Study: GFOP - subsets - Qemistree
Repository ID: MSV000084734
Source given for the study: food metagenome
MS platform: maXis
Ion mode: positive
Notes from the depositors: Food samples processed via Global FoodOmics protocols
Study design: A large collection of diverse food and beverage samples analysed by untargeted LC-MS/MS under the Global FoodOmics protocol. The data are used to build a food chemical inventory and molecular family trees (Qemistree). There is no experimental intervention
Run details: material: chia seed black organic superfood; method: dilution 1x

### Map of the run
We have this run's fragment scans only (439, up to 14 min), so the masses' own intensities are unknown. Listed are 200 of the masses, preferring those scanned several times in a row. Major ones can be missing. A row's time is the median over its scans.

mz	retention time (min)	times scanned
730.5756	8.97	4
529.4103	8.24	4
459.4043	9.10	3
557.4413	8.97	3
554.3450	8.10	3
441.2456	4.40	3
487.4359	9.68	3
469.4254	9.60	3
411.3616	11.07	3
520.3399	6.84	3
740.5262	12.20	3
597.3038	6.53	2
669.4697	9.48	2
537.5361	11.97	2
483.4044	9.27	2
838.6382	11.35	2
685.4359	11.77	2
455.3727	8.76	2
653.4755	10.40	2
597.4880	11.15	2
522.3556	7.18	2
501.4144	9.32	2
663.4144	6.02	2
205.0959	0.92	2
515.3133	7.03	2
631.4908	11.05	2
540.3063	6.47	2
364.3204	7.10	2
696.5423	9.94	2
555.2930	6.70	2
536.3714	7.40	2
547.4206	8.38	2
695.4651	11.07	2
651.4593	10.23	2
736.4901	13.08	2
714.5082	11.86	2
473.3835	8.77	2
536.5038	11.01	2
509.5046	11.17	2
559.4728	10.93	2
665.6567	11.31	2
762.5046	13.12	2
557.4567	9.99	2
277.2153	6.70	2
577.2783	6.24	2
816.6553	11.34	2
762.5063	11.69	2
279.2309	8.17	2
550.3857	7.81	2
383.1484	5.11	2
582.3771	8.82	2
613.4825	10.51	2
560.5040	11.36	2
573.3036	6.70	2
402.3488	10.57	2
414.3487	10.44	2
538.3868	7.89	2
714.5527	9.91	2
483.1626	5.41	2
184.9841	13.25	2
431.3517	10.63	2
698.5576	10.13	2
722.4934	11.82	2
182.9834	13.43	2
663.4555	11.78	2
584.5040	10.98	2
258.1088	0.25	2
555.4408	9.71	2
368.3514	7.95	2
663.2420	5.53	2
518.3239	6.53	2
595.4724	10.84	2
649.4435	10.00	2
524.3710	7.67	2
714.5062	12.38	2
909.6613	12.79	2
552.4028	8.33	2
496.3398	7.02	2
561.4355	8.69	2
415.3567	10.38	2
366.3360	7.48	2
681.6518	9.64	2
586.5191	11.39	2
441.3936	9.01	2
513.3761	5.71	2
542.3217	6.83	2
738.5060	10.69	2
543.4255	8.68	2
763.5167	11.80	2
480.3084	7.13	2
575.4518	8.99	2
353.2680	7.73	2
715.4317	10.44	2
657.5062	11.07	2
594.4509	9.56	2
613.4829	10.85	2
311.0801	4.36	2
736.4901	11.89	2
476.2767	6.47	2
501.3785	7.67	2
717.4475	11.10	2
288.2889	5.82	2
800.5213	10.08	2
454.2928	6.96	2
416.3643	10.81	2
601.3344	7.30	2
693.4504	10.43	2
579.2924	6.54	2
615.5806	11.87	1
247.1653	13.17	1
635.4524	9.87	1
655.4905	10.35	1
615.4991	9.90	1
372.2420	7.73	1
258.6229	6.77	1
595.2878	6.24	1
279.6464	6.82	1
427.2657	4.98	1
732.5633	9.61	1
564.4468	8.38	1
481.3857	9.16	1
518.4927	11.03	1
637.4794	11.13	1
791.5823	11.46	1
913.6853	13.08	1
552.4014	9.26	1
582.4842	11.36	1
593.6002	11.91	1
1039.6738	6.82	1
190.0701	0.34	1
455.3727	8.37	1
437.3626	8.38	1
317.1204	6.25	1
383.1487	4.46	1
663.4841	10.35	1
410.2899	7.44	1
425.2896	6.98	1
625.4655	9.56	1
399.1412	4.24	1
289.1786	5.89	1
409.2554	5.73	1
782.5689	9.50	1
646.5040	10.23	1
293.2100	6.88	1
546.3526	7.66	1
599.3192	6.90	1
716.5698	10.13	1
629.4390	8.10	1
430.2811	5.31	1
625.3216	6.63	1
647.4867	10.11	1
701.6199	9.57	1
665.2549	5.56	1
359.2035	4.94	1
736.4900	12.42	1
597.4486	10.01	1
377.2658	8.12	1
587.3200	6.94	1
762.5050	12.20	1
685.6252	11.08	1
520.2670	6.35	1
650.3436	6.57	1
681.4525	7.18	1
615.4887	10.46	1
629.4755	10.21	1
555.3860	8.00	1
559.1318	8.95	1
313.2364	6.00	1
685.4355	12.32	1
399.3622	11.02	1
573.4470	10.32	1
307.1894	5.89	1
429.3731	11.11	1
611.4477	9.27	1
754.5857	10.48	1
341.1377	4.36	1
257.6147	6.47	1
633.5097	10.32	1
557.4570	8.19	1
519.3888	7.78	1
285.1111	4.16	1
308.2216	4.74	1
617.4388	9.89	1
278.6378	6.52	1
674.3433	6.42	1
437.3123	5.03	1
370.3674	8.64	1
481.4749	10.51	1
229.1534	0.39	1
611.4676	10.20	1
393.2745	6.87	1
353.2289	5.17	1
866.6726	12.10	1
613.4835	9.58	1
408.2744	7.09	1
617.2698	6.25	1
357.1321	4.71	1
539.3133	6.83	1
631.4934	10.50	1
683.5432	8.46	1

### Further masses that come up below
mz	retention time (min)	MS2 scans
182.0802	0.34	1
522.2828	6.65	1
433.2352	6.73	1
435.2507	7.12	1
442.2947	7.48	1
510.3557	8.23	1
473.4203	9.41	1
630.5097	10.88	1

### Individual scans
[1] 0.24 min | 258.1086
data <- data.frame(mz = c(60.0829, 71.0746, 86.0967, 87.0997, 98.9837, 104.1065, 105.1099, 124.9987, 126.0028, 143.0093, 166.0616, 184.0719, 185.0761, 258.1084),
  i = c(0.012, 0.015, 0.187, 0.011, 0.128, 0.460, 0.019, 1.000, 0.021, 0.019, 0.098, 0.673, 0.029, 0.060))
C8H20NO6P, seen as [M+H]+. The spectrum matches Glycero-3-phosphocholine, C[N+](C)(C)CCOP(=O)([O-])OCC(O)CO (MSI level 2). Belongs to Lipids and lipid-like molecules > Glycerophospholipids.
Peak assignments:
  258.1084: precursor
  184.0719: C5H15NO4P+ phosphocholine head group
  166.0616: C5H13NO3P+ from *P(=O)([O-])OCC[N+](C)(C)C
  124.9987: C2H6O4P+
  104.1065: C5H14NO+ choline
  98.9837: H4O4P+
  86.0967: C5H12N+

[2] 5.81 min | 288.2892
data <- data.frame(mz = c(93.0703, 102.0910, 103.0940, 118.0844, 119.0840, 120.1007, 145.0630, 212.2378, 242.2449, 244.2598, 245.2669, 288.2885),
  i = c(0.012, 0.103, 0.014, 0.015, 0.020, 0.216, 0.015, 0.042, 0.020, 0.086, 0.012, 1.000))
Tentatively dodecyl-bis(2-hydroxyethyl)-methylazanium, CCCCCCCCCCCC[N+](C)(CCO)CCO or a related isomer (C17H38NO2, [M]+).
Peak assignments:
  288.2885: precursor
  120.1007: C5H14NO2+
  102.0910: C5H12NO+
  93.0703: C7H9+

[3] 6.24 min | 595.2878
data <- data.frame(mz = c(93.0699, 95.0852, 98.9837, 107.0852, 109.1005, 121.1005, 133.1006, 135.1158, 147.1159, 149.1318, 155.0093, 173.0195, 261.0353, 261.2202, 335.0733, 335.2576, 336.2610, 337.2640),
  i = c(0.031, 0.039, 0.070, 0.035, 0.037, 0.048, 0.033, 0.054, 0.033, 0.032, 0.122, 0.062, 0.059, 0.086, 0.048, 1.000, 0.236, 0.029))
Likely the lipid LPI 18:3 (C27H47O12P, [M+H]+).
Peak assignments:
  335.2576: C21H35O3+
  335.0733: C9H20O11P+
  261.2202: C18H29O+
  261.0353: C6H14O9P+
  173.0195: C3H10O6P+
  155.0093: C3H8O5P+
  135.1158: C10H15+
  121.1005: C9H13+
  98.9837: H4O4P+

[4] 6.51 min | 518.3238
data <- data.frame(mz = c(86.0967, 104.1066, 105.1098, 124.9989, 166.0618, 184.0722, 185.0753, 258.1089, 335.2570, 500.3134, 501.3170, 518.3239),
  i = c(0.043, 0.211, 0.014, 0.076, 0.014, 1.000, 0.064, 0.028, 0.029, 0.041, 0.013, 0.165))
lysophosphatidylcholine; LPC 18:3; C26H48NO7P; [M+H]+. The chain is known only by its carbons and double bonds.
Peak assignments:
  518.3239: precursor
  500.3134: C26H47NO6P+
  184.0722: C5H15NO4P+
  124.9989: C2H6O4P+
  104.1066: C5H14NO+
  86.0967: C5H12N+

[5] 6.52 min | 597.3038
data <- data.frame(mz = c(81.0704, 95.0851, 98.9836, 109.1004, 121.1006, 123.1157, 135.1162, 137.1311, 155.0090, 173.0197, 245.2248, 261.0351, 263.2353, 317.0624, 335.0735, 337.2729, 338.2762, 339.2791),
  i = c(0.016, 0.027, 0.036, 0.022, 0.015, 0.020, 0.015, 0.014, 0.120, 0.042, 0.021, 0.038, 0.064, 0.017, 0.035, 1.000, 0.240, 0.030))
A weak lead: LPI 18:2, C27H49O12P, [M+H]+.
Peak assignments:
  337.2729: C21H37O3+
  263.2353: C18H31O+
  173.0197: C3H10O6P+
  155.0090: C3H8O5P+

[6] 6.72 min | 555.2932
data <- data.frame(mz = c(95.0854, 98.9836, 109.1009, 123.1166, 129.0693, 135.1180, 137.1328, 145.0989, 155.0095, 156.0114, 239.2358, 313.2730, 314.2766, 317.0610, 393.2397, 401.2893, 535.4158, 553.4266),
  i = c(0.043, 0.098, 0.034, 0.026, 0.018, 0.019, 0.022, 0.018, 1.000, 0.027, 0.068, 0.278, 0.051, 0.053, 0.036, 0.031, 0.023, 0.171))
Likely the lipid LPI 16:0 (C25H49O12P, [M+H-H2O]+).
Peak assignments:
  317.0610: C9H18O10P+
  313.2730: C19H37O3+
  239.2358: C16H31O+
  155.0095: C3H8O5P+
  98.9836: H4O4P+
  95.0854: C7H11+

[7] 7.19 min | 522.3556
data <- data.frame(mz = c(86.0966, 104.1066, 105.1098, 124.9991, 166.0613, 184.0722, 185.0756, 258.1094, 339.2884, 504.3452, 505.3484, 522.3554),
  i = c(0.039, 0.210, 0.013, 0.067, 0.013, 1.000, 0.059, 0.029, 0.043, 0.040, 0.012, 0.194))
lysophosphatidylcholine; LPC 18:1; C26H52NO7P; [M+H]+.
Peak assignments:
  522.3554: precursor
  504.3452: C26H51NO6P+
  339.2884: C21H39O3+
  184.0722: C5H15NO4P+
  124.9991: C2H6O4P+
  104.1066: C5H14NO+

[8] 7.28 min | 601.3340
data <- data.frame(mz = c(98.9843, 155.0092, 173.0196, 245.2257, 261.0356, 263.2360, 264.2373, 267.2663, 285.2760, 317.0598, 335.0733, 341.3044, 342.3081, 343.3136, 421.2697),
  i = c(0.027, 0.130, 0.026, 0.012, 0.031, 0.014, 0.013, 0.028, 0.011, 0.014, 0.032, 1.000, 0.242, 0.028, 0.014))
Likely the lipid LPI 18:0 (C27H53O12P, [M+H]+).
Peak assignments:
  341.3044: C21H41O3+
  155.0092: C3H8O5P+

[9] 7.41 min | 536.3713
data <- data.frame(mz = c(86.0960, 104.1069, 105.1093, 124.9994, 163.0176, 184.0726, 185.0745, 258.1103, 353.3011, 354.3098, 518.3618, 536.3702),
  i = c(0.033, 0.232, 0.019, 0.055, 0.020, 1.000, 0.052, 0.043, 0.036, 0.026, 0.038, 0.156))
Fragments are those of a lysophosphatidylcholine. Mass fits LPC 19:1, C27H54NO7P, as [M+H]+. Double-bond position and branching are not determined.
Peak assignments:
  536.3702: precursor
  184.0726: C5H15NO4P+
  124.9994: C2H6O4P+
  104.1069: C5H14NO+

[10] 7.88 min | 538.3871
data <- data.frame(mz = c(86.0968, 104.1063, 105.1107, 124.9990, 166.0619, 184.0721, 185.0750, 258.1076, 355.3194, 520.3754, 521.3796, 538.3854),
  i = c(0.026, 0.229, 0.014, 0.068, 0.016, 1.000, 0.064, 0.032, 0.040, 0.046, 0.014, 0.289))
Fragments are those of a lysophosphatidylcholine. Mass fits LPC 19:0, C27H56NO7P, as [M+H]+.
Peak assignments:
  538.3854: precursor
  520.3754: C27H55NO6P+
  355.3194: C22H43O3+
  184.0721: C5H15NO4P+
  124.9990: C2H6O4P+
  104.1063: C5H14NO+

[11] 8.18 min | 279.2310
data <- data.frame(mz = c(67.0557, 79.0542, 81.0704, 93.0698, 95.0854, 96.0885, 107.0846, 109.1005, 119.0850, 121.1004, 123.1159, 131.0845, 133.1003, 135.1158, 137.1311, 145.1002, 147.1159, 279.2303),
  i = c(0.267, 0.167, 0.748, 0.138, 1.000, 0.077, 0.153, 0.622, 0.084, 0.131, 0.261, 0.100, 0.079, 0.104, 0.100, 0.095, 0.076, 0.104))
FA 18:3, C18H30O2, [M+H]+ (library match). Compound class: fatty acid.
Peak assignments:
  279.2303: precursor
  147.1159: C11H15+
  145.1002: C11H13+
  137.1311: C10H17+
  135.1158: C10H15+
  133.1003: C10H13+
  131.0845: C10H11+
  123.1159: C9H15+
  121.1004: C9H13+
  119.0850: C9H11+
  109.1005: C8H13+
  107.0846: C8H11+
  95.0854: C7H11+
  93.0698: C7H9+
  81.0704: C6H9+
  79.0542: C6H7+

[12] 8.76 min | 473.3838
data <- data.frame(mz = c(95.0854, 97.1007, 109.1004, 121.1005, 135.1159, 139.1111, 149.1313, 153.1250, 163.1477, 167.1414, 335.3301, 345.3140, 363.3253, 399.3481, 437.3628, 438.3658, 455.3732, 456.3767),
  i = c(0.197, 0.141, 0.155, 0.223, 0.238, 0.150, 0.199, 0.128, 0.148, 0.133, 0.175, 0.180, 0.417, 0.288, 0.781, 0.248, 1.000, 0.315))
A weak lead: MG 24:1;O2, C27H52O6, [M+H]+.
Peak assignments:
  455.3732: C27H51O5+
  437.3628: C27H49O4+
  363.3253: C24H43O2+
  345.3140: C24H41O+
  335.3301: C23H43O+
  167.1414: C11H19O+
  163.1477: C12H19+
  149.1313: C11H17+
  139.1111: C9H15O+
  135.1159: C10H15+
  121.1005: C9H13+
  109.1004: C8H13+
  97.1007: C7H13+
  95.0854: C7H11+

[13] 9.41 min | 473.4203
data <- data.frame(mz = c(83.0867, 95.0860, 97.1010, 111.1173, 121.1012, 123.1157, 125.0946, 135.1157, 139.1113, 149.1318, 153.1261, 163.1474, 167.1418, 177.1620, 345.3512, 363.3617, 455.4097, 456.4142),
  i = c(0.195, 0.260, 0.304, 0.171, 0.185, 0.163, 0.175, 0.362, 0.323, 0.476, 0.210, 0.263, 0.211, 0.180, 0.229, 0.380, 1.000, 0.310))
A weak lead: MG 25:0;O, C28H56O5, [M+H]+.
Peak assignments:
  455.4097: C28H55O4+
  363.3617: C25H47O+
  345.3512: C25H45+
  177.1620: C13H21+
  167.1418: C11H19O+
  163.1474: C12H19+
  153.1261: C10H17O+
  149.1318: C11H17+
  139.1113: C9H15O+
  135.1157: C10H15+
  125.0946: C8H13O+
  123.1157: C9H15+
  121.1012: C9H13+
  111.1173: C8H15+
  97.1010: C7H13+
  95.0860: C7H11+

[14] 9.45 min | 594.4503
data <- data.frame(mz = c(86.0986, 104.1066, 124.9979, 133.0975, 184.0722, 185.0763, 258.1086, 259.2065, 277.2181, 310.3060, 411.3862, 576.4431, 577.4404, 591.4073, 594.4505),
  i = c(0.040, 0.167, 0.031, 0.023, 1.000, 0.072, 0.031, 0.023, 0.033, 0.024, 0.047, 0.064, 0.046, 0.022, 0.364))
LPC 23:0, C31H64NO7P, [M+H]+; lysophosphatidylcholine by its class-specific fragments.
Peak assignments:
  594.4505: precursor
  184.0722: C5H15NO4P+
  104.1066: C5H14NO+

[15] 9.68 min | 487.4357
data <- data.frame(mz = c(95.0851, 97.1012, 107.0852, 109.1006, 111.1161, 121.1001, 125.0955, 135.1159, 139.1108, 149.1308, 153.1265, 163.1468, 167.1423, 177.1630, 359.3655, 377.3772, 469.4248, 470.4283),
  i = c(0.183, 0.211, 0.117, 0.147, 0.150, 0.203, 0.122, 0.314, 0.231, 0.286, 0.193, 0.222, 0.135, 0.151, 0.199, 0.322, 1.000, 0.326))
Likely the lipid MG 26:0;O (C29H58O5, [M+H]+).
Peak assignments:
  469.4248: C29H57O4+
  377.3772: C26H49O+
  359.3655: C26H47+
  177.1630: C13H21+
  167.1423: C11H19O+
  163.1468: C12H19+
  153.1265: C10H17O+
  149.1308: C11H17+
  139.1108: C9H15O+
  135.1159: C10H15+
  125.0955: C8H13O+
  121.1001: C9H13+
  111.1161: C8H15+
  109.1006: C8H13+
  107.0852: C8H11+
  97.1012: C7H13+
  95.0851: C7H11+

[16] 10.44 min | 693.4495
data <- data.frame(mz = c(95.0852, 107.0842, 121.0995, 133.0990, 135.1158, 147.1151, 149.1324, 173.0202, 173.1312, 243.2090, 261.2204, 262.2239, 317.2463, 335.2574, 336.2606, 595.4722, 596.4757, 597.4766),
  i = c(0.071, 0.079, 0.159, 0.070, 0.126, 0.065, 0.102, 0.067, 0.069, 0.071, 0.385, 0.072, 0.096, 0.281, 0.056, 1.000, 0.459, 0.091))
Likely the lipid PA 36:6 (C39H65O8P, [M+H]+).
Peak assignments:
  595.4722: C39H63O4+
  335.2574: C21H35O3+
  317.2463: C21H33O2+
  261.2204: C18H29O+
  243.2090: C18H27+
  173.1312: C13H17+
  173.0202: C3H10O6P+
  149.1324: C11H17+
  147.1151: C11H15+
  135.1158: C10H15+
  121.0995: C9H13+
  107.0842: C8H11+
  95.0852: C7H11+

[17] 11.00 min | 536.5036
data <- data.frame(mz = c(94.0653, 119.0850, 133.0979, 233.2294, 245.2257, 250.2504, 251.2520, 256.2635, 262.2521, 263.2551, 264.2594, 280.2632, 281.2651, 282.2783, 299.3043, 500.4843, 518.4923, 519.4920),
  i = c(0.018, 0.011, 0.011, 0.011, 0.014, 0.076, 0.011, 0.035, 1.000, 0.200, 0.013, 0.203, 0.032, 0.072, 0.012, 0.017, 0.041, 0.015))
A weak lead: Cer 34:2;O2, C34H65NO3, [M+H]+.
Peak assignments:
  518.4923: C34H64NO2+
  282.2783: C18H36NO+
  280.2632: C18H34NO+
  262.2521: C18H32N+
  250.2504: C17H32N+

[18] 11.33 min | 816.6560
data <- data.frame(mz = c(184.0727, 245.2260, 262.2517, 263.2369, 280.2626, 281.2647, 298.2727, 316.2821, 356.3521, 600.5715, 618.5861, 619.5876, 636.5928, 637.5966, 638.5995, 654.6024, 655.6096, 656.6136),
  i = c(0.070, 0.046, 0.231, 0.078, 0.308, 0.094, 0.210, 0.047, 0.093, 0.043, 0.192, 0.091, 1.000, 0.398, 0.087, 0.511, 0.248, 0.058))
A weak lead: HexCer 40:1;O4, C46H89NO10, [M+H]+.
Peak assignments:
  654.6024: C40H80NO5+
  636.5928: C40H78NO4+
  356.3521: C22H46NO2+
  316.2821: C18H38NO3+
  298.2727: C18H36NO2+
  280.2626: C18H34NO+
  263.2369: C18H31O+
  262.2517: C18H32N+
  245.2260: C18H29+

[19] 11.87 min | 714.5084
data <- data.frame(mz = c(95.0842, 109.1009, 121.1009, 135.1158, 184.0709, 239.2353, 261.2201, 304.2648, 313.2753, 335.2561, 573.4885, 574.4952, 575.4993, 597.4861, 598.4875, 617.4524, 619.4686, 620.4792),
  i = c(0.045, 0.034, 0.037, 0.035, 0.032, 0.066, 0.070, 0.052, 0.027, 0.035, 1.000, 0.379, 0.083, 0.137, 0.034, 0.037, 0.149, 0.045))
Lipid: PE 34:3 (C39H72NO8P, [M+H]+).
Peak assignments:
  620.4792: C37H67NO4P+
  619.4686: C34H68O7P+
  574.4952: C33H69NO4P+
  573.4885: C37H65O4+
  261.2201: C18H29O+
  239.2353: C16H31O+
  95.0842: C7H11+

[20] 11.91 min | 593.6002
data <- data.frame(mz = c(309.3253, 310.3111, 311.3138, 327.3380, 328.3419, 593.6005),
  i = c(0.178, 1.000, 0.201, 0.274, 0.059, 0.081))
Likely CCCCCCCCCCCCCCCCCC(=O)NCCNC(=O)CCCCCCCCCCCCCCCCC or a close isomer (C38H76N2O2, [M+H]+). Likely class: Fatty Acyls.
Peak assignments:
  593.6005: precursor
  310.3111: C20H40NO+
  309.3253: C20H41N2+

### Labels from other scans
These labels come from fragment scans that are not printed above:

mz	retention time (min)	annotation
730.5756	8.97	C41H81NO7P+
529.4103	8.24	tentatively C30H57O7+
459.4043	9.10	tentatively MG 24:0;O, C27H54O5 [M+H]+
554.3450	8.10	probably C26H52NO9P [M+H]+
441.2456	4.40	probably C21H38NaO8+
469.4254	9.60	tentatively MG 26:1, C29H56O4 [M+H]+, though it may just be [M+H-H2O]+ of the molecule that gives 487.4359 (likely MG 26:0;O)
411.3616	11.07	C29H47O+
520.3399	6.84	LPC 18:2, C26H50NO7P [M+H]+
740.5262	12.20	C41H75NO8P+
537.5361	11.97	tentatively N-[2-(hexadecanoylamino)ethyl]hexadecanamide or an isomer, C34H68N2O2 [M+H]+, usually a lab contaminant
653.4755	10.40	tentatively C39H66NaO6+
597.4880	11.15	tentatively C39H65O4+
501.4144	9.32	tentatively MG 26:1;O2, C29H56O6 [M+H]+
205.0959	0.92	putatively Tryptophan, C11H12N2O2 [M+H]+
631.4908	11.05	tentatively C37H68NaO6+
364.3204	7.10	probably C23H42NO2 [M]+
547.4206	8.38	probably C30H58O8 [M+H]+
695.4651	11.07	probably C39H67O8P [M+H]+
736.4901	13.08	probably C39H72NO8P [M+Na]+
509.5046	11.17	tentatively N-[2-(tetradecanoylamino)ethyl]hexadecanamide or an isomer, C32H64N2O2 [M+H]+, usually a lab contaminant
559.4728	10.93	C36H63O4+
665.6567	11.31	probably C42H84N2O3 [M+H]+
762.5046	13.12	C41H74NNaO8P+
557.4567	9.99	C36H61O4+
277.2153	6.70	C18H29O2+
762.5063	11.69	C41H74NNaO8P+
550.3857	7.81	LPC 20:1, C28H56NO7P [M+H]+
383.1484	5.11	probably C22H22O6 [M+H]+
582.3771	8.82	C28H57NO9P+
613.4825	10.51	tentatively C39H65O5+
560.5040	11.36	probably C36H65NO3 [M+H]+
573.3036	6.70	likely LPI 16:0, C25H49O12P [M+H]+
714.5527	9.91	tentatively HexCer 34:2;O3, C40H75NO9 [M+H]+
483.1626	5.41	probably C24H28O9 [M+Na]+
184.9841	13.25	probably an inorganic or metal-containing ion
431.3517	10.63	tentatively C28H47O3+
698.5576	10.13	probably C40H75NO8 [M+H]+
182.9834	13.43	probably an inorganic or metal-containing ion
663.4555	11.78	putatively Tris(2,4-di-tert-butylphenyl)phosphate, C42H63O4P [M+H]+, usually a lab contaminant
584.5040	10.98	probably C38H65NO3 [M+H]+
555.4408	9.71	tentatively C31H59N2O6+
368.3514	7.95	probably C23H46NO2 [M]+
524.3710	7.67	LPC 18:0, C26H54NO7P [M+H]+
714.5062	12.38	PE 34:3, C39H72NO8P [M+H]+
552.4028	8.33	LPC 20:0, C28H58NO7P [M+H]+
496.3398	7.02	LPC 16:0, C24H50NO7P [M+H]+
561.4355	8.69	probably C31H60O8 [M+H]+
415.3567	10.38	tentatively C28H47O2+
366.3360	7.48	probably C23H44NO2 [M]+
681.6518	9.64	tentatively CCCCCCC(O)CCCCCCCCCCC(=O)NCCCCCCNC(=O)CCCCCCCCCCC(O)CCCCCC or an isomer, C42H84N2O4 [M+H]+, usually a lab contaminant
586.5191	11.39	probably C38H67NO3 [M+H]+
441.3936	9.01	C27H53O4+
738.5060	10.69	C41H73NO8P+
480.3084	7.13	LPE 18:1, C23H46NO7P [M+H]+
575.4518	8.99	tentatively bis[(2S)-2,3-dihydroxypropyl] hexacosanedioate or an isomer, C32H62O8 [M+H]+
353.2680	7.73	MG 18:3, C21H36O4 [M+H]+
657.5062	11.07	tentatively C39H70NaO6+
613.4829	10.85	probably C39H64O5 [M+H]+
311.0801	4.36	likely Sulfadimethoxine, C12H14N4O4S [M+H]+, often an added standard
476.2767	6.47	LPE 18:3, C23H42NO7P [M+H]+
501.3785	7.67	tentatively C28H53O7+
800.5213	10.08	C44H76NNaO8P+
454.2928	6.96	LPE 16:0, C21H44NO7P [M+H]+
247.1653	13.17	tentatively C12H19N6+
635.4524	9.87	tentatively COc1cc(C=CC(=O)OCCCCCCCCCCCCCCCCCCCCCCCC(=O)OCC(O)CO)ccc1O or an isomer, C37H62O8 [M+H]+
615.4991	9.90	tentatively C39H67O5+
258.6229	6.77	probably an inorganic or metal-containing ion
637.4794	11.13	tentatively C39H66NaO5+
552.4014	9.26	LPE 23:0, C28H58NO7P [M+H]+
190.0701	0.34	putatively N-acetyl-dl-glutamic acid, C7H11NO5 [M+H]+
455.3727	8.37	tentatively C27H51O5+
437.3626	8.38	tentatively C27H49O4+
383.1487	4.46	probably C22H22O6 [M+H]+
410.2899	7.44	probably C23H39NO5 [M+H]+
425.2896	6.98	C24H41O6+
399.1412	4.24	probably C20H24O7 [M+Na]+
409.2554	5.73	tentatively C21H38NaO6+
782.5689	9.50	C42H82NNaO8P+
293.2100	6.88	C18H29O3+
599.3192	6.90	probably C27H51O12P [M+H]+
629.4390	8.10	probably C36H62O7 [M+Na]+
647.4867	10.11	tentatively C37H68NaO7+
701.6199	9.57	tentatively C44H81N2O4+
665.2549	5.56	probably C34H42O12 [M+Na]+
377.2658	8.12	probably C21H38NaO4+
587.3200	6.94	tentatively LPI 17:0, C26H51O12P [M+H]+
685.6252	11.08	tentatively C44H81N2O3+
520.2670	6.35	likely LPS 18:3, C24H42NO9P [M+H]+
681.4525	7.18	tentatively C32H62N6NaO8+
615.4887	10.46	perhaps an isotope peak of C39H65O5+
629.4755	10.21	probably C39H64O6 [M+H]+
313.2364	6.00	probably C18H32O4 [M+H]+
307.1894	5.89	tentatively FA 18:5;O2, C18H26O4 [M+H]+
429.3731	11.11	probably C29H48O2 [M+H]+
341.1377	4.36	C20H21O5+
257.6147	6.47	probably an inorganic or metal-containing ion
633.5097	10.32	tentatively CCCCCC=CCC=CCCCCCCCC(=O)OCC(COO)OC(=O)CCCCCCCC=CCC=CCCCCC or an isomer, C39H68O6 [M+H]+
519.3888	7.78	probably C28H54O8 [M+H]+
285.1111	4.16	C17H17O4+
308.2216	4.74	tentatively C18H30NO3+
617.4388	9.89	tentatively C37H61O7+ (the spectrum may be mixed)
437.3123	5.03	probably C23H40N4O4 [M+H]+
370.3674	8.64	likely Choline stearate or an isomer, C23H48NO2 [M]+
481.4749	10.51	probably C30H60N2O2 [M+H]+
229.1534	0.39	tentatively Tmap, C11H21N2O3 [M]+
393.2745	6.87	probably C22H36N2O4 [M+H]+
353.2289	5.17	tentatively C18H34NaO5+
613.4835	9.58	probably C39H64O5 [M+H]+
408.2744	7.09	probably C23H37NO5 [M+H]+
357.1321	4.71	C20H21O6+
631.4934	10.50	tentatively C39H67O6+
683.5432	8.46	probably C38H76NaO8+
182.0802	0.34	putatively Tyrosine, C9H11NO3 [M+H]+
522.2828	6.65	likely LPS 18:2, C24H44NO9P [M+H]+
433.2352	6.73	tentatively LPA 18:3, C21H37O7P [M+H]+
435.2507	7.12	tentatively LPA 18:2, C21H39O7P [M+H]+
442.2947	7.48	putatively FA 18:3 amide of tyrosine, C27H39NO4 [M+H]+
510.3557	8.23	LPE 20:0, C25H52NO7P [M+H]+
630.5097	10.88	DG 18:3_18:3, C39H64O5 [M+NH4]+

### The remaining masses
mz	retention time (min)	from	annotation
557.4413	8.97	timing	probably [M+H-H2O]+ of the molecule that gives 575.4518 (C32H62O8)
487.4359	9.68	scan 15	likely MG 26:0;O, C29H58O5 [M+H]+
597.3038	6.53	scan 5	tentatively LPI 18:2, C27H49O12P [M+H]+
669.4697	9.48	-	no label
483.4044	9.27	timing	probably [M+H-H2O]+ of the molecule that gives 501.4144 (tentatively MG 26:1;O2)
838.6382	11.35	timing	probably [M+Na]+ of the molecule that gives 816.6553 (tentatively HexCer 40:1;O4)
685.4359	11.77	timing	probably [M+Na]+ of the molecule that gives 663.4555 (putatively Tris(2,4-di-tert-butylphenyl)phosphate), usually a lab contaminant
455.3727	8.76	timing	probably [M+H-H2O]+ of the molecule that gives 473.3835 (tentatively MG 24:1;O2)
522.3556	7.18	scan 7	LPC 18:1, C26H52NO7P [M+H]+
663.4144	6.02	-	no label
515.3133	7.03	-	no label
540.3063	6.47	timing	probably [M+Na]+ of the molecule that gives 518.3239 (LPC 18:3)
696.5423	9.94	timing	probably [M+H-H2O]+ of the molecule that gives 714.5527 (tentatively HexCer 34:2;O3)
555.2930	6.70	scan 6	likely LPI 16:0, C25H49O12P [M+H-H2O]+
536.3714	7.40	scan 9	LPC 19:1, C27H54NO7P [M+H]+
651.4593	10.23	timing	probably [M+Na]+ of the molecule that gives 629.4755 (C39H64O6)
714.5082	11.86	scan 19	PE 34:3, C39H72NO8P [M+H]+
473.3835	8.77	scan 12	tentatively MG 24:1;O2, C27H52O6 [M+H]+
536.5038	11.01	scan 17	tentatively Cer 34:2;O2, C34H65NO3 [M+H]+
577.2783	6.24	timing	probably [M+H-H2O]+ of the molecule that gives 595.2878 (likely LPI 18:3)
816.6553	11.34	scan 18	tentatively HexCer 40:1;O4, C46H89NO10 [M+H]+
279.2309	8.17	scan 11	putatively FA 18:3, C18H30O2 [M+H]+
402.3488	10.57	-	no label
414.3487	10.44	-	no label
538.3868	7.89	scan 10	LPC 19:0, C27H56NO7P [M+H]+
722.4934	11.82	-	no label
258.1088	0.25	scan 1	putatively Glycero-3-phosphocholine, C8H20NO6P [M+H]+
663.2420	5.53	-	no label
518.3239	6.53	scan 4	LPC 18:3, C26H48NO7P [M+H]+
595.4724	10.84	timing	probably [M+H-H2O]+ of the molecule that gives 613.4829 (C39H64O5)
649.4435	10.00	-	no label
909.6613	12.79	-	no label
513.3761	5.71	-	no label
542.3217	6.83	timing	probably [M+Na]+ of the molecule that gives 520.3399 (LPC 18:2)
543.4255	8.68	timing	probably [M+H-H2O]+ of the molecule that gives 561.4355 (C31H60O8)
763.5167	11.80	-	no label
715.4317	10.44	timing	probably [M+Na]+ of the molecule that gives 693.4504 (likely PA 36:6)
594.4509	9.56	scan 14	LPC 23:0, C31H64NO7P [M+H]+
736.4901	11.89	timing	probably [M+Na]+ of the molecule that gives 714.5082 (PE 34:3)
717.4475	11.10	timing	probably [M+Na]+ of the molecule that gives 695.4651 (C39H67O8P)
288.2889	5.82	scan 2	tentatively dodecyl-bis(2-hydroxyethyl)-methylazanium or an isomer, C17H38NO2 [M]+, usually a lab contaminant
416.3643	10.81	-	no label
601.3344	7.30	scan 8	likely LPI 18:0, C27H53O12P [M+H]+
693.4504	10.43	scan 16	likely PA 36:6, C39H65O8P [M+H]+
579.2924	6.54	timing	probably [M+H-H2O]+ of the molecule that gives 597.3038 (tentatively LPI 18:2)
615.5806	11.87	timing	probably [M+Na]+ of the molecule that gives 593.6002 (C38H76N2O2), usually a lab contaminant
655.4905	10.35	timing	probably [M+Na]+ of the molecule that gives 633.5097 (C39H68O6)
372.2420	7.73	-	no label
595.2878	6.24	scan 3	likely LPI 18:3, C27H47O12P [M+H]+
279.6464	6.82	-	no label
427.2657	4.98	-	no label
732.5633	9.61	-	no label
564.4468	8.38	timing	probably [M+NH4]+ of the molecule that gives 547.4206 (C30H58O8)
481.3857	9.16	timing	probably [M+Na]+ of the molecule that gives 459.4043 (tentatively MG 24:0;O)
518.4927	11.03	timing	probably [M+H-H2O]+ of the molecule that gives 536.5038 (tentatively Cer 34:2;O2)
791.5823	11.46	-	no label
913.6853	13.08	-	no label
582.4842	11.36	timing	probably [M+Na]+ of the molecule that gives 560.5040 (C36H65NO3)
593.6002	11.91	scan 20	likely CCCCCCCCCCCCCCCCCC(=O)NCCNC(=O)CCCCCCCCCCCCCCCCC or an isomer, C38H76N2O2 [M+H]+, usually a lab contaminant
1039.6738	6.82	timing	probably [2M+H]+ of the molecule that gives 520.3399 (LPC 18:2)
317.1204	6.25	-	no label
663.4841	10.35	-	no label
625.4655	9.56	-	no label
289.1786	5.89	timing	probably [M+H-H2O]+ of the molecule that gives 307.1894 (tentatively FA 18:5;O2)
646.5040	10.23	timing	probably [M+NH4]+ of the molecule that gives 629.4755 (C39H64O6)
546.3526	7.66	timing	probably [M+Na]+ of the molecule that gives 524.3710 (LPC 18:0)
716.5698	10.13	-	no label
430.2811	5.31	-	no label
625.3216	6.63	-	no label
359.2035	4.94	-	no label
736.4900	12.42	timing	probably [M+Na]+ of the molecule that gives 714.5062 (PE 34:3)
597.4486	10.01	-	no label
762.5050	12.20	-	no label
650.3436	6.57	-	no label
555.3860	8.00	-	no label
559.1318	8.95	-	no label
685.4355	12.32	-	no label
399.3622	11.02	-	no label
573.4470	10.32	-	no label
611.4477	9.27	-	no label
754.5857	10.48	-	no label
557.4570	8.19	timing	probably [2M+H]+ of the molecule that gives 279.2309 (putatively FA 18:3)
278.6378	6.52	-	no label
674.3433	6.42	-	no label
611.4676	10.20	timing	probably [M+H-H2O]+ of the molecule that gives 629.4755 (C39H64O6)
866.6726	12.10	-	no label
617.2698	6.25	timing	probably [M+Na]+ of the molecule that gives 595.2878 (likely LPI 18:3)
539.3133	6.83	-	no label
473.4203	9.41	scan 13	tentatively MG 25:0;O, C28H56O5 [M+H]+

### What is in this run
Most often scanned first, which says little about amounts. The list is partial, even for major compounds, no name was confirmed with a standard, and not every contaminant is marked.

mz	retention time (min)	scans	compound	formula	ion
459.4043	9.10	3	tentatively MG 24:0;O	C27H54O5	[M+H]+
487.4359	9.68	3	likely MG 26:0;O	C29H58O5	[M+H]+
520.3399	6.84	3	LPC 18:2	C26H50NO7P	[M+H]+
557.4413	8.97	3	tentatively bis[(2S)-2,3-dihydroxypropyl] hexacosanedioate or an isomer	C32H62O8	probably [M+H-H2O]+
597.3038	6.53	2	tentatively LPI 18:2	C27H49O12P	[M+H]+
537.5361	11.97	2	tentatively N-[2-(hexadecanoylamino)ethyl]hexadecanamide or an isomer, usually a lab contaminant	C34H68N2O2	[M+H]+
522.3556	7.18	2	LPC 18:1	C26H52NO7P	[M+H]+
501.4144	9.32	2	tentatively MG 26:1;O2	C29H56O6	[M+H]+
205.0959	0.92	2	putatively Tryptophan	C11H12N2O2	[M+H]+
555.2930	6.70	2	likely LPI 16:0	C25H49O12P	[M+H-H2O]+
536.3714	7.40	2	LPC 19:1	C27H54NO7P	[M+H]+
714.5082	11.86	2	PE 34:3	C39H72NO8P	[M+H]+
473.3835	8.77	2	tentatively MG 24:1;O2	C27H52O6	[M+H]+
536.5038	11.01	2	tentatively Cer 34:2;O2	C34H65NO3	[M+H]+
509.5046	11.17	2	tentatively N-[2-(tetradecanoylamino)ethyl]hexadecanamide or an isomer, usually a lab contaminant	C32H64N2O2	[M+H]+
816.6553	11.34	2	tentatively HexCer 40:1;O4	C46H89NO10	[M+H]+
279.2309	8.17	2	putatively FA 18:3	C18H30O2	[M+H]+
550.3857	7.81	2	LPC 20:1	C28H56NO7P	[M+H]+
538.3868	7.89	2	LPC 19:0	C27H56NO7P	[M+H]+
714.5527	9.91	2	tentatively HexCer 34:2;O3	C40H75NO9	[M+H]+
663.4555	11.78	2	putatively Tris(2,4-di-tert-butylphenyl)phosphate, usually a lab contaminant	C42H63O4P	[M+H]+
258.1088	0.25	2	putatively Glycero-3-phosphocholine	C8H20NO6P	[M+H]+
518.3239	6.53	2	LPC 18:3	C26H48NO7P	[M+H]+
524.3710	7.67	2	LPC 18:0	C26H54NO7P	[M+H]+
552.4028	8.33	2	LPC 20:0	C28H58NO7P	[M+H]+
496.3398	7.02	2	LPC 16:0	C24H50NO7P	[M+H]+
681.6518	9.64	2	tentatively CCCCCCC(O)CCCCCCCCCCC(=O)NCCCCCCNC(=O)CCCCCCCCCCC(O)CCCCCC or an isomer, usually a lab contaminant	C42H84N2O4	[M+H]+
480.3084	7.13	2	LPE 18:1	C23H46NO7P	[M+H]+
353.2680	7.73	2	MG 18:3	C21H36O4	[M+H]+
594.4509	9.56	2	LPC 23:0	C31H64NO7P	[M+H]+
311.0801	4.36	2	likely Sulfadimethoxine, often an added standard	C12H14N4O4S	[M+H]+
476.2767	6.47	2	LPE 18:3	C23H42NO7P	[M+H]+
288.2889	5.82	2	tentatively dodecyl-bis(2-hydroxyethyl)-methylazanium or an isomer, usually a lab contaminant	C17H38NO2	[M]+
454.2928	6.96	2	LPE 16:0	C21H44NO7P	[M+H]+
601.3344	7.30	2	likely LPI 18:0	C27H53O12P	[M+H]+
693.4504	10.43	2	likely PA 36:6	C39H65O8P	[M+H]+
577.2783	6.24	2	likely LPI 18:3	C27H47O12P	probably [M+H-H2O]+
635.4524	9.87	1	tentatively COc1cc(C=CC(=O)OCCCCCCCCCCCCCCCCCCCCCCCC(=O)OCC(O)CO)ccc1O or an isomer	C37H62O8	[M+H]+
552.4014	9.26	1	LPE 23:0	C28H58NO7P	[M+H]+
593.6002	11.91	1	likely CCCCCCCCCCCCCCCCCC(=O)NCCNC(=O)CCCCCCCCCCCCCCCCC or an isomer, usually a lab contaminant	C38H76N2O2	[M+H]+
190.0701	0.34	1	putatively N-acetyl-dl-glutamic acid	C7H11NO5	[M+H]+
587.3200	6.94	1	tentatively LPI 17:0	C26H51O12P	[M+H]+
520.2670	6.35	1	likely LPS 18:3	C24H42NO9P	[M+H]+
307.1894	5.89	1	tentatively FA 18:5;O2	C18H26O4	[M+H]+
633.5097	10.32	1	tentatively CCCCCC=CCC=CCCCCCCCC(=O)OCC(COO)OC(=O)CCCCCCCC=CCC=CCCCCC or an isomer	C39H68O6	[M+H]+
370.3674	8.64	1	likely Choline stearate or an isomer	C23H48NO2	[M]+
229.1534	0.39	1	tentatively Tmap	C11H21N2O3	[M]+
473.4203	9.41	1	tentatively MG 25:0;O	C28H56O5	[M+H]+
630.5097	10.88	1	DG 18:3_18:3	C39H64O5	[M+NH4]+
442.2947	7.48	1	putatively FA 18:3 amide of tyrosine	C27H39NO4	[M+H]+
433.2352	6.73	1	tentatively LPA 18:3	C21H37O7P	[M+H]+
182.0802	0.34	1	putatively Tyrosine	C9H11NO3	[M+H]+
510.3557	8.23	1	LPE 20:0	C25H52NO7P	[M+H]+
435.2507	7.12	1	tentatively LPA 18:2	C21H39O7P	[M+H]+
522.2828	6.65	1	likely LPS 18:2	C24H44NO9P	[M+H]+